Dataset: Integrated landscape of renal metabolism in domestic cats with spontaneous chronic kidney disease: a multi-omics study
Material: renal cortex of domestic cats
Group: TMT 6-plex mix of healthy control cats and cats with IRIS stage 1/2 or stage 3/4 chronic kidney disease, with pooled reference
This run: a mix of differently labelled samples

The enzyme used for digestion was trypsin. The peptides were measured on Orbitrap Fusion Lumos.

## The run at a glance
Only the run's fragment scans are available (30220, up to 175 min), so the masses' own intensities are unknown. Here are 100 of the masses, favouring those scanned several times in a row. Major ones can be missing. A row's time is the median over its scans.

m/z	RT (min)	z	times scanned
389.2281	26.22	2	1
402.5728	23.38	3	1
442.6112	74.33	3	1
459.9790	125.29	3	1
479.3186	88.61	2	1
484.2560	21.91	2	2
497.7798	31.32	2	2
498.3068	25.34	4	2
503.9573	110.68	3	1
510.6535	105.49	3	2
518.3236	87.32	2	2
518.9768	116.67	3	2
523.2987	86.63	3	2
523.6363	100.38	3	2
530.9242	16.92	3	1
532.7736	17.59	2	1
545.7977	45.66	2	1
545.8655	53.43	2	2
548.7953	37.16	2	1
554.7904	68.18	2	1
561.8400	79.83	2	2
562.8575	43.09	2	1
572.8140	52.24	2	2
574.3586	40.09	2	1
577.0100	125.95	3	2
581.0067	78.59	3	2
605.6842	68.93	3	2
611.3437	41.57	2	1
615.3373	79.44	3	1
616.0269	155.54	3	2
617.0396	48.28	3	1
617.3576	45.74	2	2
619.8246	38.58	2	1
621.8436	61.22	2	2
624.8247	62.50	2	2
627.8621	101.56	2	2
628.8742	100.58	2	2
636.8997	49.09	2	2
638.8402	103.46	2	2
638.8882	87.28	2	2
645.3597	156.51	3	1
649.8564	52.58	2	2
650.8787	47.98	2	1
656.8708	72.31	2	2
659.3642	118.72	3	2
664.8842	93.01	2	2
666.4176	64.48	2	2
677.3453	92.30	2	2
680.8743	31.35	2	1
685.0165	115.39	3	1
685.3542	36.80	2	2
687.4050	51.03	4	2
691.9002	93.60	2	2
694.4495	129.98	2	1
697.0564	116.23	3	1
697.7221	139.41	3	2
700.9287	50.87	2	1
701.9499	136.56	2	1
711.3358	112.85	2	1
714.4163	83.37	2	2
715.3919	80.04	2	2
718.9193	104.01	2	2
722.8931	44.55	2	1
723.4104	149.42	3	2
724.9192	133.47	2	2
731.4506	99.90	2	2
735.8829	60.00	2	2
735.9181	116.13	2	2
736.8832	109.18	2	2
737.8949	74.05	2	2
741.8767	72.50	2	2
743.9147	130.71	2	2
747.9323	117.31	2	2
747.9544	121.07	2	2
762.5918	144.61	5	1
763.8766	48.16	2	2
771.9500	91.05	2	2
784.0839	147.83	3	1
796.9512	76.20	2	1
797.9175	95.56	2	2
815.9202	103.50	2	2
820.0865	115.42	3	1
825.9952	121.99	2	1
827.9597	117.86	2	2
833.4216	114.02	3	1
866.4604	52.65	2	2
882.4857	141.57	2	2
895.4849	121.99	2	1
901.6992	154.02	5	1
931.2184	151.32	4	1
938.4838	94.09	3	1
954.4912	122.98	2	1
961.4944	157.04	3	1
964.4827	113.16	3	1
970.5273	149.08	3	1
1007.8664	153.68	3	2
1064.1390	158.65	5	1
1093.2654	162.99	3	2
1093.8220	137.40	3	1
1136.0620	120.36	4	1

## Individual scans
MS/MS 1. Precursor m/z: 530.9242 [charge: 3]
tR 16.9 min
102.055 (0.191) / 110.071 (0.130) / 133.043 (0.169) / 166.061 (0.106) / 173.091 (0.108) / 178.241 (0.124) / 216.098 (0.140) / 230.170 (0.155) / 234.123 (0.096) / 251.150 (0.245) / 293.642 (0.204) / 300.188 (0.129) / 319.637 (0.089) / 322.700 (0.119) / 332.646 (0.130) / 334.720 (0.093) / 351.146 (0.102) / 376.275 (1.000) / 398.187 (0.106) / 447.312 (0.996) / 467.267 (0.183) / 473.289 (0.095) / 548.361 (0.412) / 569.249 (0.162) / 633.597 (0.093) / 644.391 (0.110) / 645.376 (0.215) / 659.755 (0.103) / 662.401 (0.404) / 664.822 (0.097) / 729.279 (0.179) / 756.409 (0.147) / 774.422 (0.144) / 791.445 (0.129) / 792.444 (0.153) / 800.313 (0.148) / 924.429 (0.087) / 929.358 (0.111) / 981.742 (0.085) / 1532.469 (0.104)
Fragment matches: y(1) (376.28), y(2) (447.31), y(3) (548.36), y(4) (662.40), y(5) (791.45), b(2) (251.15), b(3) (398.19), b(5) (569.25), b(6) (729.28), b(7) (800.31), b(8) (929.36), y(4)-H2O (644.39), y(4)-NH3 (645.38), y(4)-H2O++ (322.70), y(5)-NH3 (774.42), internal TA (173.09), internal NT (216.10), E immonium (102.06), H immonium (110.07), C(cam) immonium (133.04), tag ion (230.17)
Candidates, best first:
  IHM[+15.9949]GNC[+57.0215]AENTAK[+229.1629]	confident

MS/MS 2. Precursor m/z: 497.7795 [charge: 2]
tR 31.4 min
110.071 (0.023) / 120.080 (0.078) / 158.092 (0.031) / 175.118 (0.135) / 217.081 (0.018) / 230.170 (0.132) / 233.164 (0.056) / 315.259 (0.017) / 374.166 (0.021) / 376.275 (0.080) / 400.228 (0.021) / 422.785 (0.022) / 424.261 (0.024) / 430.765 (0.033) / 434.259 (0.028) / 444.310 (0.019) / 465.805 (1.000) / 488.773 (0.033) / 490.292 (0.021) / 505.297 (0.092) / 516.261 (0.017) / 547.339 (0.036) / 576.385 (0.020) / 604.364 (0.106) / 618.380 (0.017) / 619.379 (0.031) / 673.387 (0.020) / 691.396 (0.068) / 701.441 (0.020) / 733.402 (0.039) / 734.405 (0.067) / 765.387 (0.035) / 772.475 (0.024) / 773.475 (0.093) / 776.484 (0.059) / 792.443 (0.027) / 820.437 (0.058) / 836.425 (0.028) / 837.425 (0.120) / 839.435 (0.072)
Fragment matches: y(1) (175.12), b(2) (434.26), b(3) (505.30), b(4) (604.36), b(5) (691.40), b(6) (820.44), y(1)-NH3 (158.09), y(3)-NH3 (374.17), b(5)-H2O (673.39), a(6) (792.44), precursor-H2O++ (488.77), F immonium (120.08), tag ion (230.17)
Candidates, best first:
  [+229.1629]-GFAVSER	confident

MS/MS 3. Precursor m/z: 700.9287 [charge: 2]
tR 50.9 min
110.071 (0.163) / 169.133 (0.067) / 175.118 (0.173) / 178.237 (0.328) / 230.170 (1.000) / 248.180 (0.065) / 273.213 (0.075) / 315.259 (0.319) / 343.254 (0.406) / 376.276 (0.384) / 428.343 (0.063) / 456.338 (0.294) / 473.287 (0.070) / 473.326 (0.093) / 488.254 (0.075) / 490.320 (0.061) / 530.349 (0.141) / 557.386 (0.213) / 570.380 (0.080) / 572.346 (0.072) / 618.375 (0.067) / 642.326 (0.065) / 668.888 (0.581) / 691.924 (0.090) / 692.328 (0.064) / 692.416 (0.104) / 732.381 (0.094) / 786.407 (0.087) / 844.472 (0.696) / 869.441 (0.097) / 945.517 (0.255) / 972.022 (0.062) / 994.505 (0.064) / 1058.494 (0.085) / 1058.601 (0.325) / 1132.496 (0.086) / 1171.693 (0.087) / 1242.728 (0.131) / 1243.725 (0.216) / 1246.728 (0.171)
Fragment matches: y(1) (376.28), y(3) (618.38), y(5) (844.47), y(6) (945.52), y(7) (1058.60), b(1) (343.25), b(2) (456.34), b(3) (557.39), a(1) (315.26), a(2) (428.34), precursor-H2O++ (691.92), precursor-NH3++ (692.42), tag ion (230.17)
Candidates, best first:
  [+229.1629]-ILTPENQK[+229.1629]	probable

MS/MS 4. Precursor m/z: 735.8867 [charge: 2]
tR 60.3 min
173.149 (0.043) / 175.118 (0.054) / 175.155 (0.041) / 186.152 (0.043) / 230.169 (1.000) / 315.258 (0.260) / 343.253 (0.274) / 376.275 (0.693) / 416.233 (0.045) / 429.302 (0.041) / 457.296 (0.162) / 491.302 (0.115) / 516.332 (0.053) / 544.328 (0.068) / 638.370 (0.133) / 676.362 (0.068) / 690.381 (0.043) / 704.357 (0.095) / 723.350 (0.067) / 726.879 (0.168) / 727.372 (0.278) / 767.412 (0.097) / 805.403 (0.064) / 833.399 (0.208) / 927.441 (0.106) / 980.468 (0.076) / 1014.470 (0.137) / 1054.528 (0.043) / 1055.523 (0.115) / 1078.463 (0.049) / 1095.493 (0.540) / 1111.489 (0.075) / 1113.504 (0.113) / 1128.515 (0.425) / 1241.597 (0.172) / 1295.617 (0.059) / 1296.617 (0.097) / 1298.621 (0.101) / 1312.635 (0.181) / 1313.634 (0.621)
Fragment matches: y(1) (376.28), y(2) (491.30), y(3) (638.37), y(4) (767.41), y(5) (927.44), y(6) (1014.47), y(7) (1128.52), b(1) (343.25), b(2) (457.30), b(3) (544.33), b(4) (704.36), b(5) (833.40), b(6) (980.47), b(7) (1095.49), y(7)-NH3 (1111.49), b(7)-NH3 (1078.46), a(1) (315.26), a(2) (429.30), a(3) (516.33), a(4) (676.36), a(5) (805.40), precursor-H2O++ (726.88), precursor-NH3++ (727.37), tag ion (230.17)
Candidates, best first:
  [+229.1629]-INSC[+57.0215]EFDK[+229.1629]	confident

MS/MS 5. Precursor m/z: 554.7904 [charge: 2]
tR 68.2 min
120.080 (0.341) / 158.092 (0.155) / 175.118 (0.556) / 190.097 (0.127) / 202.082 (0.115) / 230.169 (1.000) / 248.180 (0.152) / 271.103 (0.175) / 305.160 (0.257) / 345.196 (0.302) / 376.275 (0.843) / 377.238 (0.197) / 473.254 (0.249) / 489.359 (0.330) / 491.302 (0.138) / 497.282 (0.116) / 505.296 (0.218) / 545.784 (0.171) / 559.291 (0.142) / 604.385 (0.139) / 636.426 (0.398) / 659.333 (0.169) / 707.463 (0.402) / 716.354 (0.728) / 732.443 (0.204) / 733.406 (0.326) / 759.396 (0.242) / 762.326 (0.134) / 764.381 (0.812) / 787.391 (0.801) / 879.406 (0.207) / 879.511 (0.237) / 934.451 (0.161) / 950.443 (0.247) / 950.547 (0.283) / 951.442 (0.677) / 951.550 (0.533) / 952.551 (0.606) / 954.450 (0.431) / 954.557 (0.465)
Fragment matches: y(1) (175.12), y(7) (764.38), b(1) (345.20), b(3) (473.25), b(4) (659.33), b(5) (716.35), b(6) (787.39), b(7) (934.45), y(1)-NH3 (158.09), y(2)-NH3 (305.16), a(6) (759.40), precursor-H2O++ (545.78), F immonium (120.08), tag ion (230.17)
Candidates, best first:
  [+229.1629]-DGAWGAFR	confident

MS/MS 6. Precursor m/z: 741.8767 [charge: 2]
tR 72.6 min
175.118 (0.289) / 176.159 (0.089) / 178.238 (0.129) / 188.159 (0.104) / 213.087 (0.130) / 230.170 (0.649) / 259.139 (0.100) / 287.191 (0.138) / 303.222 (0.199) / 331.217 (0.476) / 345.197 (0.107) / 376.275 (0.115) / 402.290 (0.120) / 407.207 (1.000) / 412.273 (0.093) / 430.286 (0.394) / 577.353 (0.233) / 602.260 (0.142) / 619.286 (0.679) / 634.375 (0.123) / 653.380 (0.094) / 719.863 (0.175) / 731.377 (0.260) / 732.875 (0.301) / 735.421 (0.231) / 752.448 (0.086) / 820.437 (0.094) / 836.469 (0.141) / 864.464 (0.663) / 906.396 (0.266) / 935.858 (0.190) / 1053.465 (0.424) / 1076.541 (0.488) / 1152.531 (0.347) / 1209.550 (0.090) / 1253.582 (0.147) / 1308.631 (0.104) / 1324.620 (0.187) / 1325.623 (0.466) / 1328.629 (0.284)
Fragment matches: y(1) (175.12), y(3) (407.21), y(5) (619.29), y(8) (906.40), y(9) (1053.47), y(10) (1152.53), b(1) (331.22), b(2) (430.29), b(3) (577.35), b(4) (634.38), b(5) (735.42), b(6) (864.46), b(8) (1076.54), b(10) (1308.63), y(2)-NH3 (259.14), y(5)-NH3 (602.26), b(2)-H2O (412.27), a(1) (303.22), a(2) (402.29), a(6) (836.47), precursor-H2O++ (732.88), internal PD (213.09), tag ion (230.17)
Candidates, best first:
  [+229.1629]-TVFGTEPDMTR	confident

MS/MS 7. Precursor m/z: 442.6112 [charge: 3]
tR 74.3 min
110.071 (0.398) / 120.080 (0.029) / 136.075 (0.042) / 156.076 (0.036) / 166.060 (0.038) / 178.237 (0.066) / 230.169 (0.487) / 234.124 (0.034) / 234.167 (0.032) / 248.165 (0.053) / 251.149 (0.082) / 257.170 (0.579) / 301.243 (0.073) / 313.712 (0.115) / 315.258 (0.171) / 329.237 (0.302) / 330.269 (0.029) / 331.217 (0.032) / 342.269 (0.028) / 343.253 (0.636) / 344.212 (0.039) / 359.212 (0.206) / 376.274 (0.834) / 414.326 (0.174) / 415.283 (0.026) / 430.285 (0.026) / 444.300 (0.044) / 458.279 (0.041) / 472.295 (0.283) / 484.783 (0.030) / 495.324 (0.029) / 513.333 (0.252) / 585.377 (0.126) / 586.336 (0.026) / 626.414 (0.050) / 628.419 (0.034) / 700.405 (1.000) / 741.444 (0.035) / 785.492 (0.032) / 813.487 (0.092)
Fragment matches: y(1) (376.27), y(2) (513.33), y(2)++ (257.17), y(3) (626.41), y(3)++ (313.71), y(4) (741.44), b(1) (359.21), b(2) (472.30), b(3) (585.38), b(4) (700.41), b(5) (813.49), y(2)-H2O (495.32), a(1) (331.22), a(2) (444.30), a(5) (785.49), internal LH (251.15), H immonium (110.07), tag ion (230.17)
Candidates, best first:
  [+229.1629]-ELLDLHK[+229.1629]	confident

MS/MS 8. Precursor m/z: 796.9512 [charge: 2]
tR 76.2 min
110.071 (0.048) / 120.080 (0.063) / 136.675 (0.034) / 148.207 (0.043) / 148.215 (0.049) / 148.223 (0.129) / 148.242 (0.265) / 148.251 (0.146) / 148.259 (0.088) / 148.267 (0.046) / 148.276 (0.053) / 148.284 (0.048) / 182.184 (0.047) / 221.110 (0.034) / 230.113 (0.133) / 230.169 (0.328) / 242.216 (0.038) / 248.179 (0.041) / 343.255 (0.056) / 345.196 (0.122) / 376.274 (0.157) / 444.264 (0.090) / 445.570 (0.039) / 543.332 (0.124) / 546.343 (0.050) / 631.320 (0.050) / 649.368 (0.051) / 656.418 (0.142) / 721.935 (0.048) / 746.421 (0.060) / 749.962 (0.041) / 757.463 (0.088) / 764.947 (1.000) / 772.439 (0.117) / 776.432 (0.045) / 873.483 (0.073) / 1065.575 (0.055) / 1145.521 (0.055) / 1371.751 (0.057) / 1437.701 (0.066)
Fragment matches: y(1) (376.27), b(1) (345.20), b(2) (444.26), b(3) (543.33), b(4) (656.42), b(5) (757.46), y(3)-CH4SO (546.34), y(5)-CH4SO (772.44), y(6)-CH4SO (873.48), precursor-CH4SO++ (764.95), tag ion (230.17)
Candidates, best first:
  [+229.1629]-DVVLTPEM[+15.9949]SK[+229.1629]	confident

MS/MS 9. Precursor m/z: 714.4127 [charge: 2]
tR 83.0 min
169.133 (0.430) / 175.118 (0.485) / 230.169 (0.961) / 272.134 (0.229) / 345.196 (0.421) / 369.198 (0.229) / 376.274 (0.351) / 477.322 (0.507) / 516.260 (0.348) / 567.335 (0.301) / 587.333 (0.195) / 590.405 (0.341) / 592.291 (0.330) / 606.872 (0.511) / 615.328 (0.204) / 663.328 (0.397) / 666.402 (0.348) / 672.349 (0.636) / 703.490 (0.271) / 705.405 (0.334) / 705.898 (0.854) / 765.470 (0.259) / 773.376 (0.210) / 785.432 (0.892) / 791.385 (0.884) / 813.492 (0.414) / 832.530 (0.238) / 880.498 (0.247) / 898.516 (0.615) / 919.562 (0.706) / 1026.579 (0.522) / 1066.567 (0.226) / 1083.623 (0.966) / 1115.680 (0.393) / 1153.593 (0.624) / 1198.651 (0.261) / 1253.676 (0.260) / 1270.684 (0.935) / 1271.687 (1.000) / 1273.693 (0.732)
Fragment matches: y(1) (175.12), y(7) (813.49), y(10) (1083.62), b(1) (345.20), b(3) (516.26), b(4) (615.33), b(5) (672.35), b(6) (785.43), b(7) (898.52), b(8) (1026.58), y(2)-NH3 (272.13), b(7)-H2O (880.50), a(4) (587.33), precursor-H2O++ (705.41), precursor-NH3++ (705.90), tag ion (230.17)
Candidates, best first:
  [+229.1629]-DGNVGLIQLNR	confident

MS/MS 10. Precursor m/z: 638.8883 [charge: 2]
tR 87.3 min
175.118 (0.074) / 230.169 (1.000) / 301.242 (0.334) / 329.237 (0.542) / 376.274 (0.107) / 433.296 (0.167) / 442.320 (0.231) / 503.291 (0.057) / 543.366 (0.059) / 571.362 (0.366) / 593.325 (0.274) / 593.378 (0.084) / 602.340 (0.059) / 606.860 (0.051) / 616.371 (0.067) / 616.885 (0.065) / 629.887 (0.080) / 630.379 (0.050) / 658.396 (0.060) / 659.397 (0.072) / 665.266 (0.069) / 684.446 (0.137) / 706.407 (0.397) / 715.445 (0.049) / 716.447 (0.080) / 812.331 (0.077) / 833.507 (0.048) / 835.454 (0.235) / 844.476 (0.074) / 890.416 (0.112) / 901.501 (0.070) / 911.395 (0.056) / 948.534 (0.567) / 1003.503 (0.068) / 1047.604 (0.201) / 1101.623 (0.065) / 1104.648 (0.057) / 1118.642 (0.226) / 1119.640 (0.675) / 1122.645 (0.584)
Fragment matches: y(1) (376.27), y(2) (433.30), y(3) (593.33), y(4) (706.41), y(5) (835.45), y(6) (948.53), b(1) (329.24), b(2) (442.32), b(3) (571.36), b(4) (684.45), b(5) (844.48), b(6) (901.50), a(1) (301.24), a(3) (543.37), tag ion (230.17)
Candidates, best first:
  [+229.1629]-VLELC[+57.0215]GK[+229.1629]	confident

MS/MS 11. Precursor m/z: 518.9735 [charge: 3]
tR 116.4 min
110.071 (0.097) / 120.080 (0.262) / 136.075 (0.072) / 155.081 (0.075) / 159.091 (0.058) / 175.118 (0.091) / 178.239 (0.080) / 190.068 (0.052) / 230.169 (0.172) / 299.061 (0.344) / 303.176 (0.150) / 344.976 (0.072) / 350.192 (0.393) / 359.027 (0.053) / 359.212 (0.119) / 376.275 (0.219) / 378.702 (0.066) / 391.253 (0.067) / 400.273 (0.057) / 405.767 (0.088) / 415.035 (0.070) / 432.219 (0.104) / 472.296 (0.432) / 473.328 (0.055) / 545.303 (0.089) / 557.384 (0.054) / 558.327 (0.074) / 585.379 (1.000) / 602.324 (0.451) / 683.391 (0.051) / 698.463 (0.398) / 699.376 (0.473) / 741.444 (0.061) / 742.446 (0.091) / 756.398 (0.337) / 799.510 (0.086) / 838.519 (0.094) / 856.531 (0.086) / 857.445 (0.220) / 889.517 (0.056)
Fragment matches: y(1) (175.12), y(2) (303.18), y(3) (432.22), y(4) (545.30), y(5) (602.32), y(6) (699.38), y(6)++ (350.19), y(7) (756.40), y(7)++ (378.70), y(8) (857.45), b(1) (359.21), b(2) (472.30), b(3) (585.38), b(4) (698.46), b(5) (799.51), b(6) (856.53), b(6)-H2O (838.52), a(3) (557.38), internal GP (155.08), tag ion (230.17)
Candidates, best first:
  [+229.1629]-ELLLTGPGLEQR	confident

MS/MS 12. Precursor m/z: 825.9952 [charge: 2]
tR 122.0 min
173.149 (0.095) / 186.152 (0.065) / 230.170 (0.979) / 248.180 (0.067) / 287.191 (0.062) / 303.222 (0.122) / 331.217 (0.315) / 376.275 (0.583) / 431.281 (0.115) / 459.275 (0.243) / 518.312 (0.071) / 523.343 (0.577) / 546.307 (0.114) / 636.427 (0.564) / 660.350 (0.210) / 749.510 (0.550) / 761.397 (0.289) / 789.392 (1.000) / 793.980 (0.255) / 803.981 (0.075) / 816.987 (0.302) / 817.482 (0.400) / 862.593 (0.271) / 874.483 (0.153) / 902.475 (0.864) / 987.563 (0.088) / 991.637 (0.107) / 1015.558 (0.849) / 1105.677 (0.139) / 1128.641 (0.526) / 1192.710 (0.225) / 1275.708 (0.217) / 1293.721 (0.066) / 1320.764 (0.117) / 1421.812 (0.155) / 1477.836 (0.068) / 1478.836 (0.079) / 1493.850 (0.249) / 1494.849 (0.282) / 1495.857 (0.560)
Fragment matches: y(1) (376.28), y(2) (523.34), y(3) (636.43), y(4) (749.51), y(5) (862.59), y(6) (991.64), y(7) (1105.68), y(8) (1192.71), y(9) (1320.76), b(1) (331.22), b(2) (459.28), b(3) (546.31), b(4) (660.35), b(5) (789.39), b(6) (902.48), b(7) (1015.56), b(8) (1128.64), b(9) (1275.71), a(1) (303.22), a(2) (431.28), a(3) (518.31), a(5) (761.40), a(6) (874.48), a(7) (987.56), precursor-H2O++ (816.99), precursor-NH3++ (817.48), tag ion (230.17)
Candidates, best first:
  [+229.1629]-TQSNEILLFK[+229.1629]	confident

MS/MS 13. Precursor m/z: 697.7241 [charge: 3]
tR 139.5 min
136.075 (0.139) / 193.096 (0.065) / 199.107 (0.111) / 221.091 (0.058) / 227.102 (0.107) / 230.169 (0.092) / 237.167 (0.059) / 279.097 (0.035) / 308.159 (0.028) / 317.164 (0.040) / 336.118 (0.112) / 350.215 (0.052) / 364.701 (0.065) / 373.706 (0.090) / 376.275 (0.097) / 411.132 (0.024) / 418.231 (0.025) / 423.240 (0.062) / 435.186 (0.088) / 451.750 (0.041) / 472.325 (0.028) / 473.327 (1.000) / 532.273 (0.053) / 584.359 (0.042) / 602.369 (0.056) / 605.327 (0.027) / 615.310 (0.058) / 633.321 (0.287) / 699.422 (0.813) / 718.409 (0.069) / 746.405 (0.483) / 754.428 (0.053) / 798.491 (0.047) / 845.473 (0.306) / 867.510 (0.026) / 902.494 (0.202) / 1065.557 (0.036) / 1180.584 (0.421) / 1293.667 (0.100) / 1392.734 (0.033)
Fragment matches: y(1) (376.28), y(2) (473.33), y(2)++ (237.17), y(3) (602.37), y(4) (699.42), y(4)++ (350.22), y(5) (798.49), b(2) (418.23), b(3) (532.27), b(4) (633.32), b(5) (746.41), b(6) (845.47), b(7) (902.49), b(8) (1065.56), b(9) (1180.58), b(10) (1293.67), b(11) (1392.73), y(3)-H2O (584.36), b(4)-H2O (615.31), a(4) (605.33), a(5) (718.41), internal GY-CO (193.10), internal PE-CO (199.11), internal GY (221.09), internal PE (227.10), internal YD (279.10), internal GYD (336.12), internal VGYD (435.19), Y immonium (136.08), tag ion (230.17)
Candidates, best first:
  [+229.1629]-GMNTLVGYDLVPEPK[+229.1629]	confident

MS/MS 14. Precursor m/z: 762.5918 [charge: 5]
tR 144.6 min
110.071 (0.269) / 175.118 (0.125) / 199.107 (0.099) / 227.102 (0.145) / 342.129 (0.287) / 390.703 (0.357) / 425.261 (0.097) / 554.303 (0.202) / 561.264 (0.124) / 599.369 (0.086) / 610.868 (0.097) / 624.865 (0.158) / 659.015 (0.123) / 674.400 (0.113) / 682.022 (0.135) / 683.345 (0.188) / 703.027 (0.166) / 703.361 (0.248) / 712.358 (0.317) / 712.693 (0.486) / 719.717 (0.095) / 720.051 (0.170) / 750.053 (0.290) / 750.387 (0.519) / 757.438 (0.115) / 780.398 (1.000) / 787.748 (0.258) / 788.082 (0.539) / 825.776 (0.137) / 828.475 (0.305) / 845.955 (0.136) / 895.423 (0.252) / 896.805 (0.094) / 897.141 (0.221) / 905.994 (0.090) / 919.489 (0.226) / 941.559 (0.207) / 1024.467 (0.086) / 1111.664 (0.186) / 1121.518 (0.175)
Fragment matches: y(1) (175.12), y(3) (425.26), y(4) (554.30), y(5) (683.35), y(6) (780.40), y(6)++ (390.70), y(7) (895.42), y(8) (1024.47), y(9) (1121.52), y(9)++ (561.26), b(4) (599.37), b(6) (757.44), b(7) (828.48), b(8) (941.56), b(10) (1111.66), b(11)++ (624.87), b(12)++ (674.40), b(16)++ (845.96), b(17)++ (919.49), b(18)+++ (659.02), b(19)+++ (712.36), b(20)+++ (750.05), b(21)+++ (787.75), b(24)+++ (896.81), internal PE-CO (199.11), internal PE (227.10), internal DPE (342.13), H immonium (110.07), b(19)+++ M+1 (712.69), b(20)+++ M+1 (750.39), b(21)+++ M+1 (788.08), b(24)+++ M+1 (897.14)
Candidates, best first:
  [+229.1629]-AQGLTGAILGHVGDGNFHC[+57.0215]LLLVDPEDPEELHR	confident

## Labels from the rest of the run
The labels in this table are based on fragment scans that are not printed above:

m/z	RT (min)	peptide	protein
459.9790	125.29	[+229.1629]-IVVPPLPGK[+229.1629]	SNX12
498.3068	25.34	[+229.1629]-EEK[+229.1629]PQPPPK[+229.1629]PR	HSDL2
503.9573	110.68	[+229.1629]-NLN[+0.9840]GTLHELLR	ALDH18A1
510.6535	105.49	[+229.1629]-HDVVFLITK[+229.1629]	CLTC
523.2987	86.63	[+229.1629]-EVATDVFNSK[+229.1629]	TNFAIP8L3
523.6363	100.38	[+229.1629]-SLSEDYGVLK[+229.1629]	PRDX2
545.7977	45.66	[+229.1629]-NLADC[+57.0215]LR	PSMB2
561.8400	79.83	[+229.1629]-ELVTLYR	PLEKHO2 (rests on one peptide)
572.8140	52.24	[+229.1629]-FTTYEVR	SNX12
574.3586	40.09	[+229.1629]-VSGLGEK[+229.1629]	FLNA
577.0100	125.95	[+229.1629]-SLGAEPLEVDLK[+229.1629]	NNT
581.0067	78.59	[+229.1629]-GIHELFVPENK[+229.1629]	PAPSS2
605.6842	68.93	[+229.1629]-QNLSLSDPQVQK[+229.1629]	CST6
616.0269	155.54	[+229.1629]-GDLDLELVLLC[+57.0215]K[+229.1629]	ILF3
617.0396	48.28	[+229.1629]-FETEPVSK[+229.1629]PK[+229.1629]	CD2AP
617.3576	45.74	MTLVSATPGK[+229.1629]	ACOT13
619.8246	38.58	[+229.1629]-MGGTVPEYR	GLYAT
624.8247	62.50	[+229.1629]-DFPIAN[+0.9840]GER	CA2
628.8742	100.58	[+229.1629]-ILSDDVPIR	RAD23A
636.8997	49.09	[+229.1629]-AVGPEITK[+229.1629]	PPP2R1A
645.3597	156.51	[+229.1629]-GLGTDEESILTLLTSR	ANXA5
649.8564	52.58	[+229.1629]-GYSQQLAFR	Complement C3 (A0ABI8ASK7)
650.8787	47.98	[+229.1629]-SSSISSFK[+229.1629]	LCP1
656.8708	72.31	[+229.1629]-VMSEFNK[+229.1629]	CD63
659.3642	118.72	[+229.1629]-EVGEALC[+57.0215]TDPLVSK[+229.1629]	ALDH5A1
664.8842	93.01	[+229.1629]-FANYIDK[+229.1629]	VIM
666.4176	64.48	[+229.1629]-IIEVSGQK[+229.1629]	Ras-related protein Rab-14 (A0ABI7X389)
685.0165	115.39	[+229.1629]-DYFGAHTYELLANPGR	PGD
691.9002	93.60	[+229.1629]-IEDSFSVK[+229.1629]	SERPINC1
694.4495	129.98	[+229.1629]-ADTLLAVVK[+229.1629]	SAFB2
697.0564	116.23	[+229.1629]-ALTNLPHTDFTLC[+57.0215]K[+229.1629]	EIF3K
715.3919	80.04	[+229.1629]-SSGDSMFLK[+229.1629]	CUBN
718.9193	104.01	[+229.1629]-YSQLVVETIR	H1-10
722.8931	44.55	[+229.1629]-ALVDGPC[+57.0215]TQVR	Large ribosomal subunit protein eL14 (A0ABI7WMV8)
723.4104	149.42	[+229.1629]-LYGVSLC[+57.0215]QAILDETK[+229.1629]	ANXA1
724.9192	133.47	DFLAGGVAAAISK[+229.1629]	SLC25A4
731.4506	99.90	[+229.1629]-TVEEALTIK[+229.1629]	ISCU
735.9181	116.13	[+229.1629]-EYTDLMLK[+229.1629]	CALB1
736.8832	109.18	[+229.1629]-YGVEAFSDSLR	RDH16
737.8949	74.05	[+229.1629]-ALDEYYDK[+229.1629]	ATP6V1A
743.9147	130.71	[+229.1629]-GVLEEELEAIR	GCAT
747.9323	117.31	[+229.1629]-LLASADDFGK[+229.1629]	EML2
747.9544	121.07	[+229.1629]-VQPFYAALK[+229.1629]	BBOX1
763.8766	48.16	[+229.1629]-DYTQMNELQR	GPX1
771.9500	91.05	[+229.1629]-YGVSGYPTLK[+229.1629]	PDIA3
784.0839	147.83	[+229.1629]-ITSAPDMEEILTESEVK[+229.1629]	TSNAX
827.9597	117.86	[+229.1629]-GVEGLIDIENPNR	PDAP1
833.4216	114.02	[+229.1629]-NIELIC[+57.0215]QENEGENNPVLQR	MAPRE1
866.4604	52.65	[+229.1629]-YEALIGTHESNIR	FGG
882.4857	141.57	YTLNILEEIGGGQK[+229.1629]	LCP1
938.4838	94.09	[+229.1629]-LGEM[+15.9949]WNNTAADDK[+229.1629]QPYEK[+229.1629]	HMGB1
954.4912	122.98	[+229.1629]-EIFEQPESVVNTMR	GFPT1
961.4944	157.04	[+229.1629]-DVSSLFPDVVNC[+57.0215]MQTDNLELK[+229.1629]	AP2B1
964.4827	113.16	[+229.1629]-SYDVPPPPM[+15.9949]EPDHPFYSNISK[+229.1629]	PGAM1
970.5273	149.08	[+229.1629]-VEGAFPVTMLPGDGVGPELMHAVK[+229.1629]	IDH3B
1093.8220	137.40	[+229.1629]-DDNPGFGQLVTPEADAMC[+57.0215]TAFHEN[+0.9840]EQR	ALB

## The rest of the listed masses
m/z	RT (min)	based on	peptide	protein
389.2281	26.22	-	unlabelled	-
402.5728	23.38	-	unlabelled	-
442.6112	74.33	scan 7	[+229.1629]-ELLDLHK[+229.1629]	PDS5A
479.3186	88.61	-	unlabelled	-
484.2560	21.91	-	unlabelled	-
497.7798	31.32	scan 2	[+229.1629]-GFAVSER	ISOC1
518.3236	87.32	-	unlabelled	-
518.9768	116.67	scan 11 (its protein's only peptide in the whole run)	[+229.1629]-ELLLTGPGLEQR	LRRC47 (rests on one peptide)
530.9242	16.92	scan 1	IHM[+15.9949]GNC[+57.0215]AENTAK[+229.1629]	ACAT1
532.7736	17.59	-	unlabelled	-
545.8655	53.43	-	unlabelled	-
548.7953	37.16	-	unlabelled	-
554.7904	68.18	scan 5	[+229.1629]-DGAWGAFR	FASN
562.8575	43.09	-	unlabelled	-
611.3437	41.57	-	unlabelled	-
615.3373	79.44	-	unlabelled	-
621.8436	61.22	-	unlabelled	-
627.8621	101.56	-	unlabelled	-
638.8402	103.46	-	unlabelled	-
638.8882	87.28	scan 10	[+229.1629]-VLELC[+57.0215]GK[+229.1629]	ES1 protein homolog, mitochondrial (A0ABI7YWJ1)
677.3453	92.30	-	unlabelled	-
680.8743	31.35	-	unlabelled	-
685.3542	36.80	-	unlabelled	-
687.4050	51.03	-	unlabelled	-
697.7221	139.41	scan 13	[+229.1629]-GMNTLVGYDLVPEPK[+229.1629]	COX5A
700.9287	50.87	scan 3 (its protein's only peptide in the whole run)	[+229.1629]-ILTPENQK[+229.1629]	TK2 (rests on one peptide)
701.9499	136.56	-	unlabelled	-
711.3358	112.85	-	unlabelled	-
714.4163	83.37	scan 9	[+229.1629]-DGNVGLIQLNR	Enoyl-CoA hydratase, mitochondrial (A0ABI7X9J1)
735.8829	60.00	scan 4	[+229.1629]-INSC[+57.0215]EFDK[+229.1629]	Serotransferrin (A0ABI7XZV6)
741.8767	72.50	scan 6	[+229.1629]-TVFGTEPDMTR	CNDP1
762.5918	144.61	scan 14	[+229.1629]-AQGLTGAILGHVGDGNFHC[+57.0215]LLLVDPEDPEELHR	LDHD
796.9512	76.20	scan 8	[+229.1629]-DVVLTPEM[+15.9949]SK[+229.1629]	EPHX2
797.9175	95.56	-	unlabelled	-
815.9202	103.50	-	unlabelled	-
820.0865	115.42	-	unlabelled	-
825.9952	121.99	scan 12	[+229.1629]-TQSNEILLFK[+229.1629]	CRP
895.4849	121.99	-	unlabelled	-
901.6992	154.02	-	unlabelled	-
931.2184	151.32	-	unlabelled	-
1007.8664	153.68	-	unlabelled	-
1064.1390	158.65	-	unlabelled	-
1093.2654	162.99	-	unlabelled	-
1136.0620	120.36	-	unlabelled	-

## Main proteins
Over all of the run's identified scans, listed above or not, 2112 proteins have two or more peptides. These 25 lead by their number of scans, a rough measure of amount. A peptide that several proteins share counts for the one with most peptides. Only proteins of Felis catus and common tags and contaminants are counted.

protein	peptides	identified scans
Albumin (ALB, P49064)	77	262
Actin, cytoplasmic 1 (ACTB, A0ABI7WIJ4)	42	151
Fatty acid synthase (FASN, A0ABI7YDG3)	88	149
Spectrin alpha, non-erythrocytic 1 (SPTAN1, A0ABI8AFX9)	111	121
Myosin-9 (MYH9, A0ABI7YXZ1)	84	110
Hemoglobin subunit beta-A/B (HBB, P07412)	24	100
Calponin-homology (CH) domain-containing protein (FLNA, A0ABI7VSR4)	89	99
Talin 1 (TLN1, A0ABI7X3T2)	82	94
60 kDa heat shock protein, mitochondrial (A0ABI7YC12)	37	94
Spectrin beta chain (SPTBN1, A0ABI7VRP5)	88	92
Serotransferrin (TF, A0ABI7XZV6)	48	85
PDZ domain-containing protein (AHNAK, A0ABI8ARC1)	78	83
EGF-like domain-containing protein (LRP2, A0ABI8A380)	74	82
Collagen type XII alpha 1 chain (COL12A1, A0ABI7XGY5)	69	80
ATP synthase subunit beta (ATP5F1B, A0ABI7XJT4)	29	80
Calponin-homology (CH) domain-containing protein (FLNB, A0ABI7YC43)	73	78
Sterol carrier protein 2 (SCP2, A0ABI7ZBT2)	35	76
Actinin alpha 4 (ACTN4, A0ABI8AA22)	47	71
Fructose-bisphosphate aldolase (ALDOB, A0ABI7WN22)	24	70
AAA+ ATPase domain-containing protein (DYNC1H1, A0ABI7XU61)	66	66
Long-chain-fatty-acid--CoA ligase (ACSL5, A0ABI7W132)	35	64
Sodium/potassium-transporting ATPase subunit alpha (ATP1A1, A0ABI8A2Q4)	45	63
Heat shock protein 90 alpha family class A member 1 (HSP90AA1, A0ABI7XXT9)	37	60
Prosaposin (PSAP, A0ABI7YHN0)	16	60
Tubulin beta chain (TUBB4B, A0ABI8AL25)	28	58